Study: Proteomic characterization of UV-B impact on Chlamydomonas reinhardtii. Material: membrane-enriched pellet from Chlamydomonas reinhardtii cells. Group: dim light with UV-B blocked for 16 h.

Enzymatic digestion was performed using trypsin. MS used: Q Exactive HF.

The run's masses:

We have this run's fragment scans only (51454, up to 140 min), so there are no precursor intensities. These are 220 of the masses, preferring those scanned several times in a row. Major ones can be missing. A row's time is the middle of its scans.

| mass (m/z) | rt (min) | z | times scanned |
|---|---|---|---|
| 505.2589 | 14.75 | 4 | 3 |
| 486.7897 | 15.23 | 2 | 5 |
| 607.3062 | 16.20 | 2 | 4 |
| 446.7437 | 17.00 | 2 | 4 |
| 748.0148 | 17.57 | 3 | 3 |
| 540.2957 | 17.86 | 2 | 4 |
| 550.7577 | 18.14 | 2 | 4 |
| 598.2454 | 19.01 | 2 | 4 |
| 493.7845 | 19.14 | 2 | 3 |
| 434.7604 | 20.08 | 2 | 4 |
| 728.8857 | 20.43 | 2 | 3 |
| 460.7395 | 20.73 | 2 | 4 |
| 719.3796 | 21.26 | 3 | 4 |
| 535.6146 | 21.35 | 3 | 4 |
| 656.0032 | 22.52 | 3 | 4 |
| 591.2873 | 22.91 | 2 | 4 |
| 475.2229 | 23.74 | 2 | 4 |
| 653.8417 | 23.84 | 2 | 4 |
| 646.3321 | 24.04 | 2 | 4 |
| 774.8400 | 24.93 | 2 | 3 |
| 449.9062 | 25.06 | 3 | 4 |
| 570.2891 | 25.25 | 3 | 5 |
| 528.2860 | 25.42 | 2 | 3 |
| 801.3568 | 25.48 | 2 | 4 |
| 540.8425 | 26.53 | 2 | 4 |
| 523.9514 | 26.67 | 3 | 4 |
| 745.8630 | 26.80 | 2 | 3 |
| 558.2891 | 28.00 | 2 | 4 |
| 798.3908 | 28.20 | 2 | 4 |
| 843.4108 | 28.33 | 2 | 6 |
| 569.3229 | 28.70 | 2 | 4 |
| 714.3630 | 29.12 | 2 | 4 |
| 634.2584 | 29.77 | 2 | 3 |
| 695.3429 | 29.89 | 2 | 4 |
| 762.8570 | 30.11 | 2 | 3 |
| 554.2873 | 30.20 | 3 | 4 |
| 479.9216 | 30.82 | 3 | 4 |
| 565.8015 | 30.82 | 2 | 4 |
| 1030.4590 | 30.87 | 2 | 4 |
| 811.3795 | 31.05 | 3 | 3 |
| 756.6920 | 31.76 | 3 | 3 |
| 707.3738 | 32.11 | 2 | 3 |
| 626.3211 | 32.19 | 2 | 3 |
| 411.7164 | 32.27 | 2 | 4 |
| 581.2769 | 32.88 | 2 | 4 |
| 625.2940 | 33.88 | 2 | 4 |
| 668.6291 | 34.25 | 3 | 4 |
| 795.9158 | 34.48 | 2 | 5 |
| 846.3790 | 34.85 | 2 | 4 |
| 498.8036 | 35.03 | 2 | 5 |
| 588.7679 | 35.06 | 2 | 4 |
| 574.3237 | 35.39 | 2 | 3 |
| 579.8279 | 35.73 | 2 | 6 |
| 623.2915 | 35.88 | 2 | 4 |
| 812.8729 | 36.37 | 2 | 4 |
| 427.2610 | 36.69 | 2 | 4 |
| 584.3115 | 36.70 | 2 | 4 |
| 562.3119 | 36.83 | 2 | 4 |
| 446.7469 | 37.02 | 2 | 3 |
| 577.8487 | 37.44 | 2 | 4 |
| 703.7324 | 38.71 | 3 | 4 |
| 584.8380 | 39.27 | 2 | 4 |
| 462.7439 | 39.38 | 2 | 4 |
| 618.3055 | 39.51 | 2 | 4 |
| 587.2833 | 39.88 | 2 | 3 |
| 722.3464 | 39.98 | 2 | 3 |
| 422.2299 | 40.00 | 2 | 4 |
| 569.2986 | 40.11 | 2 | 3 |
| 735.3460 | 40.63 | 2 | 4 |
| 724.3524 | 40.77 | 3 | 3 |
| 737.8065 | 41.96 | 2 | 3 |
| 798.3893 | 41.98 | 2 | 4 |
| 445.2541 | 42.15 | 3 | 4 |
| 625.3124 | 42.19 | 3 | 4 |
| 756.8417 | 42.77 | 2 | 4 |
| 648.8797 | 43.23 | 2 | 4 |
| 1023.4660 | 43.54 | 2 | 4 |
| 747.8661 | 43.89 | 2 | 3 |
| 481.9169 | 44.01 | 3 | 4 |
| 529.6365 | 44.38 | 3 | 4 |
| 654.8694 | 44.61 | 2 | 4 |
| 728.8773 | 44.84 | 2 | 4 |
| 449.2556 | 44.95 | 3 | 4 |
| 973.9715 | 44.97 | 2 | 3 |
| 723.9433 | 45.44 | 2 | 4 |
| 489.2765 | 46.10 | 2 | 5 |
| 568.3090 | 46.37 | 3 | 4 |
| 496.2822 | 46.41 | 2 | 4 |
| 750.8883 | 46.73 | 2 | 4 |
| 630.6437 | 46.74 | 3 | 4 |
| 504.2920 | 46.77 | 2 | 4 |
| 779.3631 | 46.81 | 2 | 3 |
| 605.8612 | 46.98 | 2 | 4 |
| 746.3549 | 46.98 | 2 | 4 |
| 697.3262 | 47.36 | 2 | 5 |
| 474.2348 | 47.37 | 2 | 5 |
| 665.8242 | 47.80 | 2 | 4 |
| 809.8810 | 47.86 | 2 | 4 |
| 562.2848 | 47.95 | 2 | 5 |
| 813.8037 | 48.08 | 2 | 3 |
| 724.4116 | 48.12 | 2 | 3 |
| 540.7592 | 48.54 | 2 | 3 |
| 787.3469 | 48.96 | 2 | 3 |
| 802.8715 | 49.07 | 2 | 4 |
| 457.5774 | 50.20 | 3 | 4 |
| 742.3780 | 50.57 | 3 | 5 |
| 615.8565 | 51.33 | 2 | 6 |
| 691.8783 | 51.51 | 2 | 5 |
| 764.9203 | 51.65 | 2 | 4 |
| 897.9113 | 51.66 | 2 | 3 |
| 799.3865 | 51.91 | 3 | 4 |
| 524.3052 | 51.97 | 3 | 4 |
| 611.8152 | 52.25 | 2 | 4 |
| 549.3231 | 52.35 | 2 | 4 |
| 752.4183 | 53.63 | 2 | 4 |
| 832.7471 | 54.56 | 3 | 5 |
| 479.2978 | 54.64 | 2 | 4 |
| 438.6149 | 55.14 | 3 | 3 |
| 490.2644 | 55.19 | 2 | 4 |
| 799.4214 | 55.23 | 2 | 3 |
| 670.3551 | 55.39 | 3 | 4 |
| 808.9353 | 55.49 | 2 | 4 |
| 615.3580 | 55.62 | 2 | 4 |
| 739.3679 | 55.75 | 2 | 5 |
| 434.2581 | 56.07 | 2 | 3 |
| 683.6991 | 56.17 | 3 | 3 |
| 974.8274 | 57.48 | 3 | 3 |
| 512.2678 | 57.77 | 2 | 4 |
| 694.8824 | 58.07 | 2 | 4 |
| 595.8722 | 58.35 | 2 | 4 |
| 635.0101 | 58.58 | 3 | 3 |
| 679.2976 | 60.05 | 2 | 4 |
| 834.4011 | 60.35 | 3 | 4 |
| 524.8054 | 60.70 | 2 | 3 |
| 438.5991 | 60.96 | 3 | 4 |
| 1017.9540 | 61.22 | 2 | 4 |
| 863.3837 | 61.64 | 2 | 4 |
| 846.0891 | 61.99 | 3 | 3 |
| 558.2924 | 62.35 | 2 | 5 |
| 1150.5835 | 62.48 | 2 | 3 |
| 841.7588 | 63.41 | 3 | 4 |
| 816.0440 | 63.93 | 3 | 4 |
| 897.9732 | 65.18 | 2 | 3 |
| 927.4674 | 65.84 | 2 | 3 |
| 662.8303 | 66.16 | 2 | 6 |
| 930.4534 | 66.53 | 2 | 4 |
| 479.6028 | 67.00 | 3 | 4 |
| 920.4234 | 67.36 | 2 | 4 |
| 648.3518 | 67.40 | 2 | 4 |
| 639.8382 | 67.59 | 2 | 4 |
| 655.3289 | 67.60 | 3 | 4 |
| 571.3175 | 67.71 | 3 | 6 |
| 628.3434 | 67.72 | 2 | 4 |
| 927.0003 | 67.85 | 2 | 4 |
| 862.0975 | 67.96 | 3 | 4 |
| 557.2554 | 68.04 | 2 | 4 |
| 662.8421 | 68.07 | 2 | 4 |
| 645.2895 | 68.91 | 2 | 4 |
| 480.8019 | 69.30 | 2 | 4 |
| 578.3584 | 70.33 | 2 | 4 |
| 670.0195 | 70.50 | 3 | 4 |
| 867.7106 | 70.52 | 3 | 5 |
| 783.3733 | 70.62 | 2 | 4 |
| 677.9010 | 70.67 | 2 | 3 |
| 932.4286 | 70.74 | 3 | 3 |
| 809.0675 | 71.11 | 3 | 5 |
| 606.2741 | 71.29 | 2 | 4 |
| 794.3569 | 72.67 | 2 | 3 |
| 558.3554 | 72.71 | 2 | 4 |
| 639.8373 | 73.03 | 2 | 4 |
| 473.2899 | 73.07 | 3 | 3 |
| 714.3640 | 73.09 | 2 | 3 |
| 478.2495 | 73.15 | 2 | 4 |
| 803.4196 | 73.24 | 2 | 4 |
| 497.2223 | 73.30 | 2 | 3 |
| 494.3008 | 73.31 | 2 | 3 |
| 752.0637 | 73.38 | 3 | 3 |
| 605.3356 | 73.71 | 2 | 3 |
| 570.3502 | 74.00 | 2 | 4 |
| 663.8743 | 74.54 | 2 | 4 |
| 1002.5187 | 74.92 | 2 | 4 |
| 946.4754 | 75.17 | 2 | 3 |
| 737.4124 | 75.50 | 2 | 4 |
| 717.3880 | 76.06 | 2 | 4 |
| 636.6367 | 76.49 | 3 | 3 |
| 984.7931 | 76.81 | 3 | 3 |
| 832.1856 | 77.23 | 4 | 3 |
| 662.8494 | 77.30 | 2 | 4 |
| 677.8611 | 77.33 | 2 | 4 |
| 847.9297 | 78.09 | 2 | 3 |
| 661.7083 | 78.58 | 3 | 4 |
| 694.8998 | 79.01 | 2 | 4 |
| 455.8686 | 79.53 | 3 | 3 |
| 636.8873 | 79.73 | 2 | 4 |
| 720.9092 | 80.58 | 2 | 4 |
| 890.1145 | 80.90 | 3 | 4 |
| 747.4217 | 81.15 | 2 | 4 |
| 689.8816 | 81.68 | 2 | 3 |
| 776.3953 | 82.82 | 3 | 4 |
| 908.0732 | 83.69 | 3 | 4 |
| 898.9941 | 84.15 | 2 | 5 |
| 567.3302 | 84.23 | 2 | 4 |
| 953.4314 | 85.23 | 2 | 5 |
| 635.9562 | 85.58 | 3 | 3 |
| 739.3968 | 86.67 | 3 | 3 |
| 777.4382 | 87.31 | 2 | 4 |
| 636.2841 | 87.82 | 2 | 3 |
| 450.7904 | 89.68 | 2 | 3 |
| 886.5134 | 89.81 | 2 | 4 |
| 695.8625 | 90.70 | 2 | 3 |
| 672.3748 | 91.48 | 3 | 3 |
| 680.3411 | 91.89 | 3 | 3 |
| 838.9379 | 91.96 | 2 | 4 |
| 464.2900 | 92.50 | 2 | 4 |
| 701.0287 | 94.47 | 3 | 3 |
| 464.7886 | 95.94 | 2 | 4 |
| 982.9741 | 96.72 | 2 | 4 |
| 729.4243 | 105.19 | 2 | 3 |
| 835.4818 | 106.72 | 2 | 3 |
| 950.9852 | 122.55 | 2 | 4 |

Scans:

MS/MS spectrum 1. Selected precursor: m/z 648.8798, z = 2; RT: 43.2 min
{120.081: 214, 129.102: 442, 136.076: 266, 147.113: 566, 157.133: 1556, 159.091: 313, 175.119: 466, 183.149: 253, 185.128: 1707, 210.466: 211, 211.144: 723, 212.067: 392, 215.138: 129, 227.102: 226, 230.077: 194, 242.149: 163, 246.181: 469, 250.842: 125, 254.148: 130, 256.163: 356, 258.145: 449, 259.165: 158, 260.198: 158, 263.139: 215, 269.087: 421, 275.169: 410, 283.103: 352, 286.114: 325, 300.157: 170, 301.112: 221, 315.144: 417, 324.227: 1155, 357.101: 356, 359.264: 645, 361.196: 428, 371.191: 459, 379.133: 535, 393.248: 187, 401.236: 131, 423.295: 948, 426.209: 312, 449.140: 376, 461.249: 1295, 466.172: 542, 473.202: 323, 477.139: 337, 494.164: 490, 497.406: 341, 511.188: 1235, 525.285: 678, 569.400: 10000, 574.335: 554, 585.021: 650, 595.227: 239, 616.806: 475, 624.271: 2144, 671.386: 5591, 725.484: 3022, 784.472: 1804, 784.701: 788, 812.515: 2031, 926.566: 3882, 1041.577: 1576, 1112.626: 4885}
Peak annotations: y5 (569.400); y11 (1112.626); y9 (926.566); y7 (725.484); y8 (812.515); b2 (185.128); y10 (1041.577); a2 (157.133); int PLL (324.227); int VPLL (423.295); int PL (211.144); y3 (359.264); y1 (147.113); y2 (246.181); b4 (371.191); y1-H2O (129.102); b3 (256.163); int PL-CO (183.149); int ADN (301.112); int DN (230.077); int GVP (254.148)
Hits:
1) ALADNSGVPLLVK: 99%

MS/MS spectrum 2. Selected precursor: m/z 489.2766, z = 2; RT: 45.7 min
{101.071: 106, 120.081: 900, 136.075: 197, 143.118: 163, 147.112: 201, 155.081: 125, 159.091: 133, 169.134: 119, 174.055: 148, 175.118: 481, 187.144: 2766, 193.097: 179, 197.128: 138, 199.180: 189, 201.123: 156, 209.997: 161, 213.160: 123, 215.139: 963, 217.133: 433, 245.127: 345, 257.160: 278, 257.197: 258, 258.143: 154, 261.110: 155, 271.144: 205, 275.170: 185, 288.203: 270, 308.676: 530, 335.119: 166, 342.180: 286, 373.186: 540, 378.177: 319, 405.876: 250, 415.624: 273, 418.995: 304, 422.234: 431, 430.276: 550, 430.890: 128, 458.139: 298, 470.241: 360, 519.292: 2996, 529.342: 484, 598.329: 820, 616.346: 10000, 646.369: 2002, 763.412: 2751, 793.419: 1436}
Peak annotations: y5 (616.346); y4 (519.292); a2 (187.144); y6 (763.412); b2 (215.139); imm. F (120.081); int PFQ (373.186); y5^2 (308.676); int FP-CO (217.133); y3 (422.234); int PPFQ (470.241); int FP (245.127); int FPP (342.180); y2-H2O (257.160); y1 (147.112); y2 (275.170); y2-NH3 (258.143); b2-H2O (197.128); imm. Q (101.071)
Hits:
1) TLFPPFQK: 99%

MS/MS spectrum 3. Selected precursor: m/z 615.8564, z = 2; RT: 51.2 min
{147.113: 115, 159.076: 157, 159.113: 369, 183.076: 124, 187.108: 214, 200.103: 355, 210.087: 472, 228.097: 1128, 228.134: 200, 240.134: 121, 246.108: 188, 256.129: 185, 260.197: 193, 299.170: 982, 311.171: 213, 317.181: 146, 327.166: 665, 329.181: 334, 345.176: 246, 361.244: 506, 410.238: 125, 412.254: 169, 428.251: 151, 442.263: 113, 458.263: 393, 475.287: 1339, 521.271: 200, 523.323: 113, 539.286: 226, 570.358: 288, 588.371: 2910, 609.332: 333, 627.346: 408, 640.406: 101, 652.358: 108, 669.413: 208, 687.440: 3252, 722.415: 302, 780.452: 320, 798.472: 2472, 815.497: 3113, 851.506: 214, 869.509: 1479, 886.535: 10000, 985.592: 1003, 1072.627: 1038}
Peak annotations: y8 (886.535); y6 (687.440); y7 (815.497); y5 (588.371); y7-NH3 (798.472); y8-NH3 (869.509); y4 (475.287); b3-H2O (228.097); y10 (1072.627); int VAQ (299.170); b4-H2O (327.166); y3 (361.244); y4-NH3 (458.263); int SV-CO (159.113); int AQ (200.103); int LNT (329.181); y5-H2O (570.358); b4 (345.176); int SV (187.108); int LNT-H2O (311.171); int QV (228.134); y2 (260.197); b3 (246.108); int AQVL (412.254); b2 (159.076); int VLNT (428.251); a4 (317.181); y1 (147.113); int LNTL (442.263)
Hits:
1) ASSVAQVLNTLK: 99%

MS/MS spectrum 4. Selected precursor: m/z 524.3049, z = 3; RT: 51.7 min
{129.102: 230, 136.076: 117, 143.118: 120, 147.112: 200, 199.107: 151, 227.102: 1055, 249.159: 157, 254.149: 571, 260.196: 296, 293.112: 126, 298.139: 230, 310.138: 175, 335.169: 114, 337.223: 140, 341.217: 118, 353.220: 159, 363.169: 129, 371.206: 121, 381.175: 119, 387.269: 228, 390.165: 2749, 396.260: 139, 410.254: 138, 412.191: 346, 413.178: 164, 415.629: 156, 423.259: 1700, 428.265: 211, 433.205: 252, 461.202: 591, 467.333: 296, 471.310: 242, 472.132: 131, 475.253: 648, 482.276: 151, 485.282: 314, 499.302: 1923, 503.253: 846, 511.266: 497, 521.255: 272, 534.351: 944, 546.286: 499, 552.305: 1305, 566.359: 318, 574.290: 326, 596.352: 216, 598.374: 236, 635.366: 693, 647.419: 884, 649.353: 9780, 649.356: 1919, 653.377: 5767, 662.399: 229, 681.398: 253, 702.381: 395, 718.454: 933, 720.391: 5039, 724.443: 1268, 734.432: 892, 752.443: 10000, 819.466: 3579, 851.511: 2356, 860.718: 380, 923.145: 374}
Peak annotations: b7 (752.443); b6 (653.377); y6 (720.391); y7 (819.466); int PEY (390.165); b8 (851.511); b4 (499.302); y5 (649.356); y3 (423.259); y4 (552.305); int PE (227.102); b7-H2O (734.432); b6-H2O (635.366); int APEY (461.202); int PGV (254.149); y6-H2O (702.381); y2 (260.196); a4 (471.310); y1-H2O (129.102); int APE (298.139); b5 (596.352); b3 (428.265); y1 (147.112); int PGVV (353.220); b4-NH3 (482.276); int PE-CO (199.107); b3-H2O (410.254); int EY (293.112); int LWA (371.206); imm. Y (136.076)
Hits:
1) KLWAPGVVAPEYLK: 99%

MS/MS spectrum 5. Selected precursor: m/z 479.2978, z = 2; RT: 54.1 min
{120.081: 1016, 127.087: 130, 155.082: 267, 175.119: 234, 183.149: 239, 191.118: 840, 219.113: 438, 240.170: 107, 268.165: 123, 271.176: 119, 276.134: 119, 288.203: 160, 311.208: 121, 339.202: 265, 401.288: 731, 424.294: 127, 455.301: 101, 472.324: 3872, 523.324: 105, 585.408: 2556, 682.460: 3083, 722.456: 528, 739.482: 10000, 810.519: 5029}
Peak annotations: y7 (739.482); y8 (810.519); y4 (472.324); y6 (682.460); y5 (585.408); imm. F (120.081); a2 (191.118); y3 (401.288); y7-NH3 (722.456); b2 (219.113); int GP (155.082); int AGPI (339.202); y1 (175.119); y2 (288.203); int GP-CO (127.087); int GPI (268.165); y2-NH3 (271.176); b3 (276.134); y4-NH3 (455.301)
Hits:
1) FAGPIAILR: 99%

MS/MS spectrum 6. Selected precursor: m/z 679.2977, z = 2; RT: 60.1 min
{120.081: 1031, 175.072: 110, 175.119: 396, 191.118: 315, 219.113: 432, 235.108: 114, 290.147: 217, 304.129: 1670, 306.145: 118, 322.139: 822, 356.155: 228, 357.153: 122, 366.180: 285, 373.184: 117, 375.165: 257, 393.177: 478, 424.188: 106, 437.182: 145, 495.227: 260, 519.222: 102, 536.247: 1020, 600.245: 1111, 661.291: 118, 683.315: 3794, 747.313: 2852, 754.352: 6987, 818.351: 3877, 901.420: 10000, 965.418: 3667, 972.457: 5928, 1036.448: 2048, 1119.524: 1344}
Peak annotations: y7-CH4SO (901.420); y6-CH4SO (754.352); y8-CH4SO (972.457); y6 (818.351); y5-CH4SO (683.315); y7 (965.418); y5 (747.313); y8 (1036.448); b3-H2O (304.129); y9-CH4SO (1119.524); y4 (600.245); imm. F (120.081); y4-CH4SO (536.247); b3 (322.139); b4 (393.177); y1 (175.119); int FAF (366.180); b4-H2O (375.165); y2 (290.147); y3 (437.182); int SFA (306.145); y3-CH4SO (373.184); b2 (175.072)
Hits:
1) SSFAFAFYM(ox)DR: 99%

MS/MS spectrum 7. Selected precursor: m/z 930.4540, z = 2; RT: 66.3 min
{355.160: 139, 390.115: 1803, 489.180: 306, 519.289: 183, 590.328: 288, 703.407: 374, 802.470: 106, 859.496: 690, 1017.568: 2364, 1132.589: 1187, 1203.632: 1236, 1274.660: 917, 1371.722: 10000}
Peak annotations: y15 (1371.722); y11 (1017.568); b3 (390.115); y13 (1203.632); y12 (1132.589); y14 (1274.660); y9 (859.496); y7 (703.407); b4 (489.180); y6 (590.328); y5 (519.289); int PAAD (355.160); y8 (802.470)
Hits:
1) C(pyrocam)VM(ox)VPAADGTGVLAGSSIR: 75%
2) other: 25%

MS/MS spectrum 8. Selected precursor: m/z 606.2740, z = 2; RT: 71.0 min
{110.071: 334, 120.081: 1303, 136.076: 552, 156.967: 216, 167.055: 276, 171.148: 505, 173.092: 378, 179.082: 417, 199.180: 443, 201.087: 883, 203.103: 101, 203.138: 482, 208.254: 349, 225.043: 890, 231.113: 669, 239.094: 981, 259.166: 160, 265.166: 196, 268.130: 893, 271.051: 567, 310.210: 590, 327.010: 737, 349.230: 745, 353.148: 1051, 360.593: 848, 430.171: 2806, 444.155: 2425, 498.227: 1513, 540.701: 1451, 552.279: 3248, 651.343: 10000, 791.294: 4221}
Peak annotations: b7 (791.294); imm. F (120.081); b2 (201.087); y2 (203.138); a2 (173.092)
Hits:
1) AEFPDC(cam)AFAIA: 90%

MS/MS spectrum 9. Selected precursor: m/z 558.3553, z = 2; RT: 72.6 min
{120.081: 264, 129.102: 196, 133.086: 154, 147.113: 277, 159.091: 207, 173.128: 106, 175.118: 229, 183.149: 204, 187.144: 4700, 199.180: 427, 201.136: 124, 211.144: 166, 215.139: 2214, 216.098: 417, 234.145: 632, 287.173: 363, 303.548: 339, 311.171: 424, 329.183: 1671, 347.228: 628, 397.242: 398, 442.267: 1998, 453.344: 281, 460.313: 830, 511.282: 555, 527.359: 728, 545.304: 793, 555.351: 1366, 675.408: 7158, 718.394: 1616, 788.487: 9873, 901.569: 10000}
Peak annotations: y8 (901.569); y7 (788.487); y6 (675.408); a2 (187.144); b2 (215.139); int ILSQ (442.267); int LSQ (329.183); y4 (460.313); y2 (234.145); y3 (347.228); int LSQ-H2O (311.171); int SQ (216.098); y1 (147.113); y1-H2O (129.102)
Hits:
1) TLILSQLLSK: 99%

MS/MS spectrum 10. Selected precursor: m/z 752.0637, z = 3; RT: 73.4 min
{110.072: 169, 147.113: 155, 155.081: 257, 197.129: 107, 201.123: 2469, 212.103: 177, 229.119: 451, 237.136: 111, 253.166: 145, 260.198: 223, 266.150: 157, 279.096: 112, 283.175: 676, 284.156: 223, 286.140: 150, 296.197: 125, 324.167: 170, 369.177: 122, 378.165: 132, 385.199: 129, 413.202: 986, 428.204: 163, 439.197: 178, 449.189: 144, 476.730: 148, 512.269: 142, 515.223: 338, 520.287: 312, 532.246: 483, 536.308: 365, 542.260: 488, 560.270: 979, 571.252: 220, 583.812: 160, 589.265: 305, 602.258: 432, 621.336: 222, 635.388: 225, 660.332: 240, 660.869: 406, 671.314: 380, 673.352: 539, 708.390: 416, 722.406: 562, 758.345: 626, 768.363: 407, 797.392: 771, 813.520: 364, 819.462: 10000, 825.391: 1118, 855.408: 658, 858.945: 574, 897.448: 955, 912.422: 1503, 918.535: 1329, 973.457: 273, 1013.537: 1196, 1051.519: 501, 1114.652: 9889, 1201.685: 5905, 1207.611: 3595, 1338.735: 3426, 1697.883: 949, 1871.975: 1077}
Peak annotations: y7 (819.462); y10 (1114.652); y11 (1201.685); y12 (1338.735); a2 (201.123); y8 (918.535); y19^2 (1013.537); y17 (1871.975); int PSVE (413.202); int PSVEF (560.270); y15-H2O (1697.883); y6 (722.406); int PSVEFI (673.352); b2 (229.119); y12-H2O^2 (660.869); y4 (536.308); int YDVH (515.223); int GP (155.081); y2 (260.198); int DVHS (439.197); int GPG (212.103); int VHS (324.167); imm. H (110.072); y1 (147.113); b3 (286.140); int VYD (378.165); int PVV (296.197); int YD (279.096); int VH (237.136); int PV (197.129)
Hits:
1) DIGPGVYDVHSPVVPSVEFIK: 99%

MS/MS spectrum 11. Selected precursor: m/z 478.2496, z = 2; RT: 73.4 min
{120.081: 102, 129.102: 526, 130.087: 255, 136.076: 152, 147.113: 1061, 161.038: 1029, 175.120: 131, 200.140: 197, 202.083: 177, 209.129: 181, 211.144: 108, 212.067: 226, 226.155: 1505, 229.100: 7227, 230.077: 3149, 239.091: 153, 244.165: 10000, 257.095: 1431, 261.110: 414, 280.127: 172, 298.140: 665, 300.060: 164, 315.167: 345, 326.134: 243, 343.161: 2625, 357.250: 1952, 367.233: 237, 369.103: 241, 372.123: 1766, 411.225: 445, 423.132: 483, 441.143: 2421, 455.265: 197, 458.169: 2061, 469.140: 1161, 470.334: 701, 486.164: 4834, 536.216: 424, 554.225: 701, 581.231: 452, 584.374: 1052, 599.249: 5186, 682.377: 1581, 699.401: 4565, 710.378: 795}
Peak annotations: y2 (244.165); a2 (229.100); b5 (599.249); b4 (486.164); y6 (699.401); int DN (230.077); int IDN (343.161); a4 (458.169); y3 (357.250); b3 (372.123); y6-NH3 (682.377); y2-H2O (226.155); b2 (257.095); b4-NH3 (469.140); y1 (147.113); y5 (584.374); y4 (470.334); y1-H2O (129.102); y1-NH3 (130.087); int DN-CO (202.083); int LP (211.144)
Hits:
1) C(pyrocam)IDNLLPK: 75%
2) other: 25%

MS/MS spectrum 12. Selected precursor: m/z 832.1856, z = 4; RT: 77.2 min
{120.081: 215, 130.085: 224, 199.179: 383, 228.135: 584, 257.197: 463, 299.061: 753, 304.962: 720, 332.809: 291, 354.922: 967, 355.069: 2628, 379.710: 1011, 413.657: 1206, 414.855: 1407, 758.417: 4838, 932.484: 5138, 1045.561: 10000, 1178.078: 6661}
Peak annotations: y10 (1045.561); y9 (932.484); y7 (758.417); y7^2 (379.710); int LN (228.135); a2 (199.179); imm. F (120.081)
Hits:
1) IITHPNFNGNTLDNDIM(ox)LIKLSSPATLNSR: 60%
2) other: 40%

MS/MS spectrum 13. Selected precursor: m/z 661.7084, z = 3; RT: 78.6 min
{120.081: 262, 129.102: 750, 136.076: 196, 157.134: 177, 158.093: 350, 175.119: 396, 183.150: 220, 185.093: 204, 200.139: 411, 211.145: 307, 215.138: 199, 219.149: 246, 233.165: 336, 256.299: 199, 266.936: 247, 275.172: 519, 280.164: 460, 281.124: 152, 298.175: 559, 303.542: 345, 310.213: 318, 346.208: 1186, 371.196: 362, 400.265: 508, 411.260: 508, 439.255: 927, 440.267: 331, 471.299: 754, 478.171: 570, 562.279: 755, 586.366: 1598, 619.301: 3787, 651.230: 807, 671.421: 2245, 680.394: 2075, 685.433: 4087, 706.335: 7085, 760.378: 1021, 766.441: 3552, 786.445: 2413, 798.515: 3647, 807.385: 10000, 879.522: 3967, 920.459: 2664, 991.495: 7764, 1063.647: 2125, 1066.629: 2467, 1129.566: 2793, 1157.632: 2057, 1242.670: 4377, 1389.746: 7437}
Peak annotations: y9 (807.385); y11 (991.495); y8 (706.335); b8 (879.522); y7 (619.301); b7 (766.441); y10 (920.459); b10 (1063.647); int PLVEQL (680.394); y4 (346.208); int PLVE (439.255); y6 (562.279); y1-H2O (129.102); y3 (275.172); b3-NH3 (280.164); b2 (200.139); b8^2 (440.267); int PLV (310.213); int PL (211.145); int PL-CO (183.150); int IT (215.138)
Hits:
1) AKPLVEQLIAITSGTDAGAK: 99%

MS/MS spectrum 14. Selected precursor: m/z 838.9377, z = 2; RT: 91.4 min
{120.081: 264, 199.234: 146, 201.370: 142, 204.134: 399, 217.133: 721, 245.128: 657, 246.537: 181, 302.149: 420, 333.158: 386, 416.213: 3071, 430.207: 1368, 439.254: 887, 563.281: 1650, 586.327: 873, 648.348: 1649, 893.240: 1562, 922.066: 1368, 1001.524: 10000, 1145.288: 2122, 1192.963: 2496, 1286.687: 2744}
Peak annotations: y9 (1001.524); y4 (416.213); y5 (563.281); int PFGQ (430.207); int PVLE (439.254); a2 (217.133); b2 (245.128); int PFG (302.149); y2 (204.134); int FGQ (333.158); imm. F (120.081)
Hits:
1) FPFGQVPVLEFPDGK: 90%

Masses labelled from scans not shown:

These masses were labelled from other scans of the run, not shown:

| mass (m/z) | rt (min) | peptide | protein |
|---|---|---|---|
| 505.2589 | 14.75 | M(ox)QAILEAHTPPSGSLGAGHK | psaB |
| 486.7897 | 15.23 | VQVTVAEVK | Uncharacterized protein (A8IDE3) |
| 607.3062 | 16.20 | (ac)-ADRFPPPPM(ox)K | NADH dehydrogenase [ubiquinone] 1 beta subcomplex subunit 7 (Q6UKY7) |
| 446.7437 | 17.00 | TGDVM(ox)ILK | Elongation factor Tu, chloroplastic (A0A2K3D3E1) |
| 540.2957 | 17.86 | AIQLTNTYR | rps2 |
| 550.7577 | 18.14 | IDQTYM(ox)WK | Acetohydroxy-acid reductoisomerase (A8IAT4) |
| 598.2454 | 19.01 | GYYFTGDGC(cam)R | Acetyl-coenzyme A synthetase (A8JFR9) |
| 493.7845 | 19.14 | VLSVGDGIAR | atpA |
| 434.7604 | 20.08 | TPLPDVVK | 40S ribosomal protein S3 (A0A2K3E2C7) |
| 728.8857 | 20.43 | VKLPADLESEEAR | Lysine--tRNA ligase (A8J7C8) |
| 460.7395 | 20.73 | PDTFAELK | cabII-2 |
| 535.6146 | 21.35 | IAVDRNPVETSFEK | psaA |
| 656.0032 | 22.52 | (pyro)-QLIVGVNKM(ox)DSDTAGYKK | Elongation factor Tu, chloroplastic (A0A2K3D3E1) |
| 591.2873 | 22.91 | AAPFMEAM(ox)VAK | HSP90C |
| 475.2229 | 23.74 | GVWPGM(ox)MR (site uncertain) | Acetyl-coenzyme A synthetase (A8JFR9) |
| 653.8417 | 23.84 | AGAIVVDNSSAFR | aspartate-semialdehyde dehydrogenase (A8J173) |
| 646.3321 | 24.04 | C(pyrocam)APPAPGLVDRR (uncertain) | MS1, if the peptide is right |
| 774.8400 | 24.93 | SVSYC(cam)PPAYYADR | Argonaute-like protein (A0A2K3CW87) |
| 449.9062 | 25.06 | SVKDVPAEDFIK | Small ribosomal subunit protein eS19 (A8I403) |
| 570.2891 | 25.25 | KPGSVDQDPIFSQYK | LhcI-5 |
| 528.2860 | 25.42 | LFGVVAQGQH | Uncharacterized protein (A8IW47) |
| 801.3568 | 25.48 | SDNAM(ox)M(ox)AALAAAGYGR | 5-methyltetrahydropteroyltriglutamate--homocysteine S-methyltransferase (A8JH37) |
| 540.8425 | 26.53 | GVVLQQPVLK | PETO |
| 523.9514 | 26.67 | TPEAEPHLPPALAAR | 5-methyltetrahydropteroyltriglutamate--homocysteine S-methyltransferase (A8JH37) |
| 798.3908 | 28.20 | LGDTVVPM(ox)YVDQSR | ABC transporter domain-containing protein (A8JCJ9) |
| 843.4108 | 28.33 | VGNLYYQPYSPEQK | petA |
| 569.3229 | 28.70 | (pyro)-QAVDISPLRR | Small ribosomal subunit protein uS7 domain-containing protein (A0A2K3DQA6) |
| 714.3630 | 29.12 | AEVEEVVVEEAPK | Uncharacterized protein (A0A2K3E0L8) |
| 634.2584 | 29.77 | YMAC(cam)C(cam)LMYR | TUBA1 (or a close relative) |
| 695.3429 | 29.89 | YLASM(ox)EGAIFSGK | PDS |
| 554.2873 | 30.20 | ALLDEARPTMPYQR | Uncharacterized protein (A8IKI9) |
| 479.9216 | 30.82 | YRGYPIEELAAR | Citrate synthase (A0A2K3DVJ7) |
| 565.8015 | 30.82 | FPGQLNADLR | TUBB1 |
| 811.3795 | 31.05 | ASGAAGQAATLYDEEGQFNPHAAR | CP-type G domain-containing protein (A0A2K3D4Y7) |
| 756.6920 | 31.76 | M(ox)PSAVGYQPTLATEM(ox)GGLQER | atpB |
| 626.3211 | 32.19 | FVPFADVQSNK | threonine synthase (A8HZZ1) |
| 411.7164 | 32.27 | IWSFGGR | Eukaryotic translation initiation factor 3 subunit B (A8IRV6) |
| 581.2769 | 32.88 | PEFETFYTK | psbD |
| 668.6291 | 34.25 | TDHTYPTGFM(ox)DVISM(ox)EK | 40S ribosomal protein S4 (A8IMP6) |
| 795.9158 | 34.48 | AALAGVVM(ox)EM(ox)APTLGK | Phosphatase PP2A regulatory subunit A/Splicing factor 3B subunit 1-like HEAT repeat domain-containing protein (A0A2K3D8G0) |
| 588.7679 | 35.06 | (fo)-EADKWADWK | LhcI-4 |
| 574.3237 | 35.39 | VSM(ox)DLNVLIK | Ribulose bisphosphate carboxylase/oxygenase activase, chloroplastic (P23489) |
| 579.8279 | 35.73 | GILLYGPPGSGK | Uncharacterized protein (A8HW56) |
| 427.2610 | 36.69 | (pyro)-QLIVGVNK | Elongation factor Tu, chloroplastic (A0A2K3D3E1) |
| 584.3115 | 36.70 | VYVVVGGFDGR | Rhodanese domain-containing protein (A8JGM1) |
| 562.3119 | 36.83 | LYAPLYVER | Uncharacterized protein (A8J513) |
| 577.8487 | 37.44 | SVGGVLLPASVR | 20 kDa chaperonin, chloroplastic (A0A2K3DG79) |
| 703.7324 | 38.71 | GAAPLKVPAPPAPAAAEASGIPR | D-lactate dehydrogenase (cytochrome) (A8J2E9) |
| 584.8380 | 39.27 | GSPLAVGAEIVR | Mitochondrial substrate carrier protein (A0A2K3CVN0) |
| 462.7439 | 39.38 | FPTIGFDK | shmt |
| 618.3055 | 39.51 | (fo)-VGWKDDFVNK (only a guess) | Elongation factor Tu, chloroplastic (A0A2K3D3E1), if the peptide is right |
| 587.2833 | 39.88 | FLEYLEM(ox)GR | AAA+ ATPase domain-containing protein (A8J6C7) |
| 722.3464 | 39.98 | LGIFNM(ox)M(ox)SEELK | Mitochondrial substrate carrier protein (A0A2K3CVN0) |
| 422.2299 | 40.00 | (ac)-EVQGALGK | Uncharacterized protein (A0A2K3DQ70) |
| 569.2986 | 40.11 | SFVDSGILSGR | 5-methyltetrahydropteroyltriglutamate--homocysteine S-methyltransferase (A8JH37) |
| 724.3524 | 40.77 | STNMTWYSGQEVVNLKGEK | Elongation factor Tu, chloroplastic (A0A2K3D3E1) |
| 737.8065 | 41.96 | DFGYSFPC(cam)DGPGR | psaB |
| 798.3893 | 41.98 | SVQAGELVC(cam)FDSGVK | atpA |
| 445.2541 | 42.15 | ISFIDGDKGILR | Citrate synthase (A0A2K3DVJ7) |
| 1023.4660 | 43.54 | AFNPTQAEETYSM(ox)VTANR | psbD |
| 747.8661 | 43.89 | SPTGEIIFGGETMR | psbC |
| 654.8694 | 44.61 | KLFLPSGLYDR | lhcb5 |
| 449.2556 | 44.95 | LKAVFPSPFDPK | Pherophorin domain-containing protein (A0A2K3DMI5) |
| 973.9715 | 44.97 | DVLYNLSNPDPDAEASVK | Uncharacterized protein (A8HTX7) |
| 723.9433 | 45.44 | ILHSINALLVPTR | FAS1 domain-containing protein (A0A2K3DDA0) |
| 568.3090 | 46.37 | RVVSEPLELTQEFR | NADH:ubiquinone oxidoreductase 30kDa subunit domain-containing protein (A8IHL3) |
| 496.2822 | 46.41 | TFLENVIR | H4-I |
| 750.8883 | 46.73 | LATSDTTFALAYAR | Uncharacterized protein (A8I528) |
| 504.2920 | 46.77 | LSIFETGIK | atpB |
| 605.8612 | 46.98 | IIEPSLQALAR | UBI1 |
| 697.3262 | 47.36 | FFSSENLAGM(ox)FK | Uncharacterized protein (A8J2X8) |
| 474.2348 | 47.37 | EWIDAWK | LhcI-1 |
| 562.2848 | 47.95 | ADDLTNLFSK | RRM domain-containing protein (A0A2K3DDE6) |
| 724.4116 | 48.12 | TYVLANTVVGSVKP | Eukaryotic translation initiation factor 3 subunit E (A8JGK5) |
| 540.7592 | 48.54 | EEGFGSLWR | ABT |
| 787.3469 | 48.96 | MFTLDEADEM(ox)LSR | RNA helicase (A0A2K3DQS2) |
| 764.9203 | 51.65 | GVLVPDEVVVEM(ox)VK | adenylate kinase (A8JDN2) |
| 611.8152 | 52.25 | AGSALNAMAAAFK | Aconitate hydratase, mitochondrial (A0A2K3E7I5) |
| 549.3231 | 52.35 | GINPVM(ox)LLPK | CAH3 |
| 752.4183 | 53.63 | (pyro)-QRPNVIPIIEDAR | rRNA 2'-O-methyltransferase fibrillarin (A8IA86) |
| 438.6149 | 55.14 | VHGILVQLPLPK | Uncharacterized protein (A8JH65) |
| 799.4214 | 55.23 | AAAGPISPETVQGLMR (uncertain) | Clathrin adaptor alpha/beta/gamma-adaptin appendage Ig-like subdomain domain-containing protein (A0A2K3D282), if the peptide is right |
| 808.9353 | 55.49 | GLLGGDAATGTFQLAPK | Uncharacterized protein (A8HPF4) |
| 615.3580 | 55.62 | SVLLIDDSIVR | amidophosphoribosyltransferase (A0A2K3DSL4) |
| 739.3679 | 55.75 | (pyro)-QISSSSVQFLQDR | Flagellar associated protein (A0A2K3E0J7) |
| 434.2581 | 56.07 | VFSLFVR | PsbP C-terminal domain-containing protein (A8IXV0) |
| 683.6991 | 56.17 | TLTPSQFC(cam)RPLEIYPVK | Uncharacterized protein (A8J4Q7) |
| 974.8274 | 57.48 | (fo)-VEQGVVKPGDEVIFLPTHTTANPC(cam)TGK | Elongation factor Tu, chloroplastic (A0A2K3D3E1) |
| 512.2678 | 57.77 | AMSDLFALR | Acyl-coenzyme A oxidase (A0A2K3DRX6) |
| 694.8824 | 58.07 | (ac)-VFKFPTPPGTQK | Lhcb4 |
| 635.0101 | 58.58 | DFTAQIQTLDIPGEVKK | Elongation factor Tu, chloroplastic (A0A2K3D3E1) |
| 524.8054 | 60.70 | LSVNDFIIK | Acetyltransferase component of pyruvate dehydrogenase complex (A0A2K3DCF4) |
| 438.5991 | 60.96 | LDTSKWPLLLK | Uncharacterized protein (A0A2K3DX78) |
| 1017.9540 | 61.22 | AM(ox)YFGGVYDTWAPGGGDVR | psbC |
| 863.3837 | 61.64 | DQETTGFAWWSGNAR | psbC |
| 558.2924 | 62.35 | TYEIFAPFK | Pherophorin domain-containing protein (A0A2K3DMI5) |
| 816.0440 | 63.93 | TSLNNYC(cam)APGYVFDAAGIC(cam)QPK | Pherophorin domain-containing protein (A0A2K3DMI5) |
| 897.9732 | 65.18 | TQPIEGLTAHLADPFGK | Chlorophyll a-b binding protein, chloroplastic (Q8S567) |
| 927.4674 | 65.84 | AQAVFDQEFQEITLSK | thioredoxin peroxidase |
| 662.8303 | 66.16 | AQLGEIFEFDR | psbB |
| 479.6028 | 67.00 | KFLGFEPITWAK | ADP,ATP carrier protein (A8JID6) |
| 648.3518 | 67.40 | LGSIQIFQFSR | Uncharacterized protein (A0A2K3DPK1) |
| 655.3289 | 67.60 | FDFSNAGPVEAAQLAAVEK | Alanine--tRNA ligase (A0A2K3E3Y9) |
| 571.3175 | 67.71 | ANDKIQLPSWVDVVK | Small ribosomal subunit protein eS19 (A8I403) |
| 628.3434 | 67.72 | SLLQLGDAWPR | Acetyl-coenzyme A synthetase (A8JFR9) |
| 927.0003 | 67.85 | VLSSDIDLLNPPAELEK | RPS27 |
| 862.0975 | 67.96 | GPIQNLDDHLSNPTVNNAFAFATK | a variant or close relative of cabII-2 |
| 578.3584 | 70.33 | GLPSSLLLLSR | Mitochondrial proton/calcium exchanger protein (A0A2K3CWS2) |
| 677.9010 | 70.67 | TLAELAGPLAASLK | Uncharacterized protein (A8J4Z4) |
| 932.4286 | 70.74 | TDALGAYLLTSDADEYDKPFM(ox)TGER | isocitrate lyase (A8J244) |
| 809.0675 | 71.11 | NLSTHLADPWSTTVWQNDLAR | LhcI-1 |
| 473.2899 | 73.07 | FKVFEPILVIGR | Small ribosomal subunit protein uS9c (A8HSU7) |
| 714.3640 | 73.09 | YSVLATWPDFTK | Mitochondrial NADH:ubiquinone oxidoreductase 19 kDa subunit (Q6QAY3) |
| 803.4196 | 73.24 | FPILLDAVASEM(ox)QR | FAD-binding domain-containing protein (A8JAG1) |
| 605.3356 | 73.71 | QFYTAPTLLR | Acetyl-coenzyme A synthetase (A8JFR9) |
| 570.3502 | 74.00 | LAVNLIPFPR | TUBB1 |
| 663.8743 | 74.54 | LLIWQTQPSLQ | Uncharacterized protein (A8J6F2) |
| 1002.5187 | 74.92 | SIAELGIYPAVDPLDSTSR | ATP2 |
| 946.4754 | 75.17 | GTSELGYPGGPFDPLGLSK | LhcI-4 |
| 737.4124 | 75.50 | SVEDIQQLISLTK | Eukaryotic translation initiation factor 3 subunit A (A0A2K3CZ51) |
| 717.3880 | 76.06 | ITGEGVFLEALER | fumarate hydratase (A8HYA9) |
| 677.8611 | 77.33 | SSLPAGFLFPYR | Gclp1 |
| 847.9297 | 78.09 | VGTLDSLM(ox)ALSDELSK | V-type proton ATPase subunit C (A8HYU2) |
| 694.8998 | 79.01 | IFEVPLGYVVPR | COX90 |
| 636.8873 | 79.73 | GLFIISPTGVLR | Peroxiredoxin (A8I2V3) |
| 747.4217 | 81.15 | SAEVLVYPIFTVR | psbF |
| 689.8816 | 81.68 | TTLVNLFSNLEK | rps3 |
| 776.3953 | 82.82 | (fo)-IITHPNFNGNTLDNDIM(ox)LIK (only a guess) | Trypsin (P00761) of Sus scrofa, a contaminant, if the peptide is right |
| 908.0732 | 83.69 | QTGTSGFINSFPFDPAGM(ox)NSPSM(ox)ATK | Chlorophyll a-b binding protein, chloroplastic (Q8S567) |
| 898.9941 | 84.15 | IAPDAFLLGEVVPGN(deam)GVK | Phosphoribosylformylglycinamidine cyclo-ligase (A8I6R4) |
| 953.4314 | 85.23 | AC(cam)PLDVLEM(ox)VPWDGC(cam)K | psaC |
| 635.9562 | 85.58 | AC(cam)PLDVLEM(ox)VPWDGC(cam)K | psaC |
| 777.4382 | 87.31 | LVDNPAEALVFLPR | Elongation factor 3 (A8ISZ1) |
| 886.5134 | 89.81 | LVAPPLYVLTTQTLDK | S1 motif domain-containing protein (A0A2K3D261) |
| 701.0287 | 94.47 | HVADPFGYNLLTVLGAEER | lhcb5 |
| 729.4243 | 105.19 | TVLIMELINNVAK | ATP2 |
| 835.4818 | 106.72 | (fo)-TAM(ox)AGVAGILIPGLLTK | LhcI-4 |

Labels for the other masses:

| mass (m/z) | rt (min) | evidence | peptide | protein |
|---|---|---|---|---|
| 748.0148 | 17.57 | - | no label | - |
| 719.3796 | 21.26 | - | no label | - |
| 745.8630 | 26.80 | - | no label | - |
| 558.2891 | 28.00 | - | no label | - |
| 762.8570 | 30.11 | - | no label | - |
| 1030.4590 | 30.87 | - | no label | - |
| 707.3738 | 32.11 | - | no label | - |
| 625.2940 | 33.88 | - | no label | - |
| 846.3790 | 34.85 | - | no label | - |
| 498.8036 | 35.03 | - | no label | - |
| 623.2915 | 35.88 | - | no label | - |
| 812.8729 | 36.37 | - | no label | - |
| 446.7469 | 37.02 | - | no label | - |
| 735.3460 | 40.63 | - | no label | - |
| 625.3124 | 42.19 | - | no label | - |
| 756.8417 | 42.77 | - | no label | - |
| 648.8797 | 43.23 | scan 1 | ALADNSGVPLLVK | PHOT |
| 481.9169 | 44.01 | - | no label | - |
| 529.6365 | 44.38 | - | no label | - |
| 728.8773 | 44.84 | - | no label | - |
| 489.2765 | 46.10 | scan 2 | TLFPPFQK | PORA |
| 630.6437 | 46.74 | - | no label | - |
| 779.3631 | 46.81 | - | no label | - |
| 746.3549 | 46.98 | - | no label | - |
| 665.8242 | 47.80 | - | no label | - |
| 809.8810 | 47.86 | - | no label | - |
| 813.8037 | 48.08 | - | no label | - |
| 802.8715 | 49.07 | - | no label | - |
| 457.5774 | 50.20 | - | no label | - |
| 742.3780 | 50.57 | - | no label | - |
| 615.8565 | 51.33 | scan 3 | ASSVAQVLNTLK | atpA |
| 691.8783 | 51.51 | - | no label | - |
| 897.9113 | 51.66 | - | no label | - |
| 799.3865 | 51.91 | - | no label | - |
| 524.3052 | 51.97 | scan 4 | KLWAPGVVAPEYLK | LhcI-3 |
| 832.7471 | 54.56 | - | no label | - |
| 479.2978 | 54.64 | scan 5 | FAGPIAILR | ADP,ATP carrier protein (A8JID6) |
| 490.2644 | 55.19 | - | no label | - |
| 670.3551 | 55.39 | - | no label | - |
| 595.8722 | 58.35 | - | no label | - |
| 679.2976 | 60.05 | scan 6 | SSFAFAFYM(ox)DR | Elongation factor Tu, chloroplastic (A0A2K3D3E1) |
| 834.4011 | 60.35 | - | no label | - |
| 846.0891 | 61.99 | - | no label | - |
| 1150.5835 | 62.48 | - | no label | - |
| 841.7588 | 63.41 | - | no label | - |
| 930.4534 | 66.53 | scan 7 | C(pyrocam)VM(ox)VPAADGTGVLAGSSIR (uncertain) | Uncharacterized protein (A8J8M5), if the peptide is right |
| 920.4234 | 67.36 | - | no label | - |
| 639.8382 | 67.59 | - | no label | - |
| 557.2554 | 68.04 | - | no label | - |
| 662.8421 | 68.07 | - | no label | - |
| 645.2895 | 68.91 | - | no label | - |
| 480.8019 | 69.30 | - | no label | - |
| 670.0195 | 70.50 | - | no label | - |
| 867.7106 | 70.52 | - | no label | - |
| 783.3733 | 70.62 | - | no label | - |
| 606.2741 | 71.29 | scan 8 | AEFPDC(cam)AFAIA | 30S ribosomal protein 3, chloroplastic (A8I8A3) |
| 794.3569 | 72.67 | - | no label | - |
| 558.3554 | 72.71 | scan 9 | TLILSQLLSK | rps2 |
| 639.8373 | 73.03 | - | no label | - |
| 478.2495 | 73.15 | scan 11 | C(pyrocam)IDNLLPK (uncertain) | FAS1 domain-containing protein (A0A2K3DDA0), if the peptide is right |
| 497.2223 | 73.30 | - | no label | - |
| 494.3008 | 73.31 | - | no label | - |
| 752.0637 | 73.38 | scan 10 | DIGPGVYDVHSPVVPSVEFIK | 5-methyltetrahydropteroyltriglutamate--homocysteine S-methyltransferase (A8JH37) |
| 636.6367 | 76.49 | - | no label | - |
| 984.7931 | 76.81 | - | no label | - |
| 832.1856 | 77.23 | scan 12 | IITHPNFNGNTLDNDIM(ox)LIKLSSPATLNSR (uncertain) | Trypsin (P00761) of Sus scrofa, a contaminant, if the peptide is right |
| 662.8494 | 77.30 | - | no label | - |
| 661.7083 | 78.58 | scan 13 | AKPLVEQLIAITSGTDAGAK | Plastid lipid-associated protein/fibrillin conserved domain-containing protein (A0A2K3DJF7) |
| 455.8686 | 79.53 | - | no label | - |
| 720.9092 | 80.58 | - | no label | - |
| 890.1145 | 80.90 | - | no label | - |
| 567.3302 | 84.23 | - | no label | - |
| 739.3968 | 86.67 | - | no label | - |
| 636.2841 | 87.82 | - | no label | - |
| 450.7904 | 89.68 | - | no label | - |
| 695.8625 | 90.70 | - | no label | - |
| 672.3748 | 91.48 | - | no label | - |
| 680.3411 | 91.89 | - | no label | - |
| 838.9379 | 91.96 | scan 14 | FPFGQVPVLEFPDGK | Uncharacterized protein (A8JBE2) |
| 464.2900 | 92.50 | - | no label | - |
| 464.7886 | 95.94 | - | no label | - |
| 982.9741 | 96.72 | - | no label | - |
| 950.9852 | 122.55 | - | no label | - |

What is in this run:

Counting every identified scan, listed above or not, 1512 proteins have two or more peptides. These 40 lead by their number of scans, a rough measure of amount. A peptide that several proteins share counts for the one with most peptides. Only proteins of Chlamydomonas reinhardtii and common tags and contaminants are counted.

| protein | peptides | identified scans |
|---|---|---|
| Chlorophyll a-b binding protein, chloroplastic (cabII-2, Q9AXF6) | 30 | 218 |
| Elongation factor Tu, chloroplastic (CHLRE_12g498600v5, A0A2K3D3E1) | 38 | 168 |
| Photosystem II CP47 reaction center protein (psbB, P37255) | 18 | 119 |
| ATP synthase subunit beta, chloroplastic (atpB, P06541) | 28 | 118 |
| Tubulin beta-1/beta-2 chain (TUBB1, P04690) | 24 | 93 |
| Photosystem II CP43 reaction center protein (psbC, P10898) | 14 | 93 |
| Oxygen-evolving enhancer protein 1, chloroplastic (PSBO, P12853) | 29 | 78 |
| Acetyl-coenzyme A synthetase (CHLRE_07g353450v5, A8JFR9) | 23 | 68 |
| Oxygen-evolving enhancer protein 2, chloroplastic (PSBP, P11471) | 20 | 65 |
| Photosystem II D2 protein (psbD, P06007) | 13 | 65 |
| Chlorophyll a-b binding protein CP29 (Lhcb4, Q93WD2) | 22 | 64 |
| Cytochrome f (petA, P23577) | 16 | 63 |
| ATP synthase subunit beta, mitochondrial (ATP2, P38482) | 22 | 62 |
| Aconitate hydratase, mitochondrial (CHLRE_01g042750v5, A0A2K3E7I5) | 30 | 61 |
| Photosystem I P700 chlorophyll a apoprotein A1 (psaA, P12154) | 11 | 61 |
| Phosphoglycerate dehydrogenase (CHLRE_07g344400v5, A0A2K3DKV5) | 34 | 59 |
| Small ribosomal subunit protein uS2c (rps2, A0A218N8X3) | 29 | 59 |
| ATP synthase subunit alpha (atpA, Q96550) | 23 | 59 |
| Uncharacterized protein (CHLRE_09g392867v5, A0A2K3DCH9) | 33 | 58 |
| 5-methyltetrahydropteroyltriglutamate--homocysteine S-methyltransferase (CHLRE_03g180750v5, A8JH37) | 26 | 58 |
| Malate synthase (MS1, Q6X898) | 21 | 58 |
| Trypsin (P00761, Sus scrofa), a common contaminant | 7 | 58 |
| Elongation factor Tu, chloroplastic (CHLRE_12g516200v5, A8JHX9) | 31 | 57 |
| Tubulin alpha-1 chain (TUBA1, P09204) | 18 | 55 |
| Heat shock 70 kDa protein (HSP70, P25840) | 23 | 53 |
| ATP synthase subunit alpha, chloroplastic (atpA, P26526) | 15 | 53 |
| ADP,ATP carrier protein (ABT, P27080) | 17 | 52 |
| Mitochondrial substrate carrier protein (CHLRE_16g672650v5, A0A2K3CVN0) | 15 | 51 |
| Pherophorin domain-containing protein (CHLRE_06g258800v5, A0A2K3DMI5) | 16 | 50 |
| FAS1 domain-containing protein (CHLRE_09g394200v5, A0A2K3DDA0) | 20 | 48 |
| ADP,ATP carrier protein (CHLRE_08g358526v5, A8JID6) | 14 | 48 |
| Clathrin heavy chain (CHLRE_02g101400v5, A0A2K3E2B8) | 31 | 45 |
| Elongation factor 3 (CHLRE_04g222700v5, A8ISZ1) | 25 | 44 |
| Ferredoxin--NADP reductase, chloroplastic (PETH, P53991) | 15 | 43 |
| Acetohydroxy-acid reductoisomerase (CHLRE_10g434750v5, A8IAT4) | 16 | 42 |
| Uncharacterized protein (CHLRE_01g002500v5, A0A2K3E4T1) | 21 | 41 |
| Elongation factor G, chloroplastic (CHLRE_02g076250v5, A0A2K3E076) | 23 | 40 |
| Ribulose bisphosphate carboxylase/oxygenase activase, chloroplastic (P23489) | 20 | 38 |
| H(+)-exporting diphosphatase (CHLRE_09g394436v5, A8J0B0) | 17 | 38 |
| Fructose-bisphosphate aldolase 1, chloroplastic (ALDCHL, Q42690) | 16 | 38 |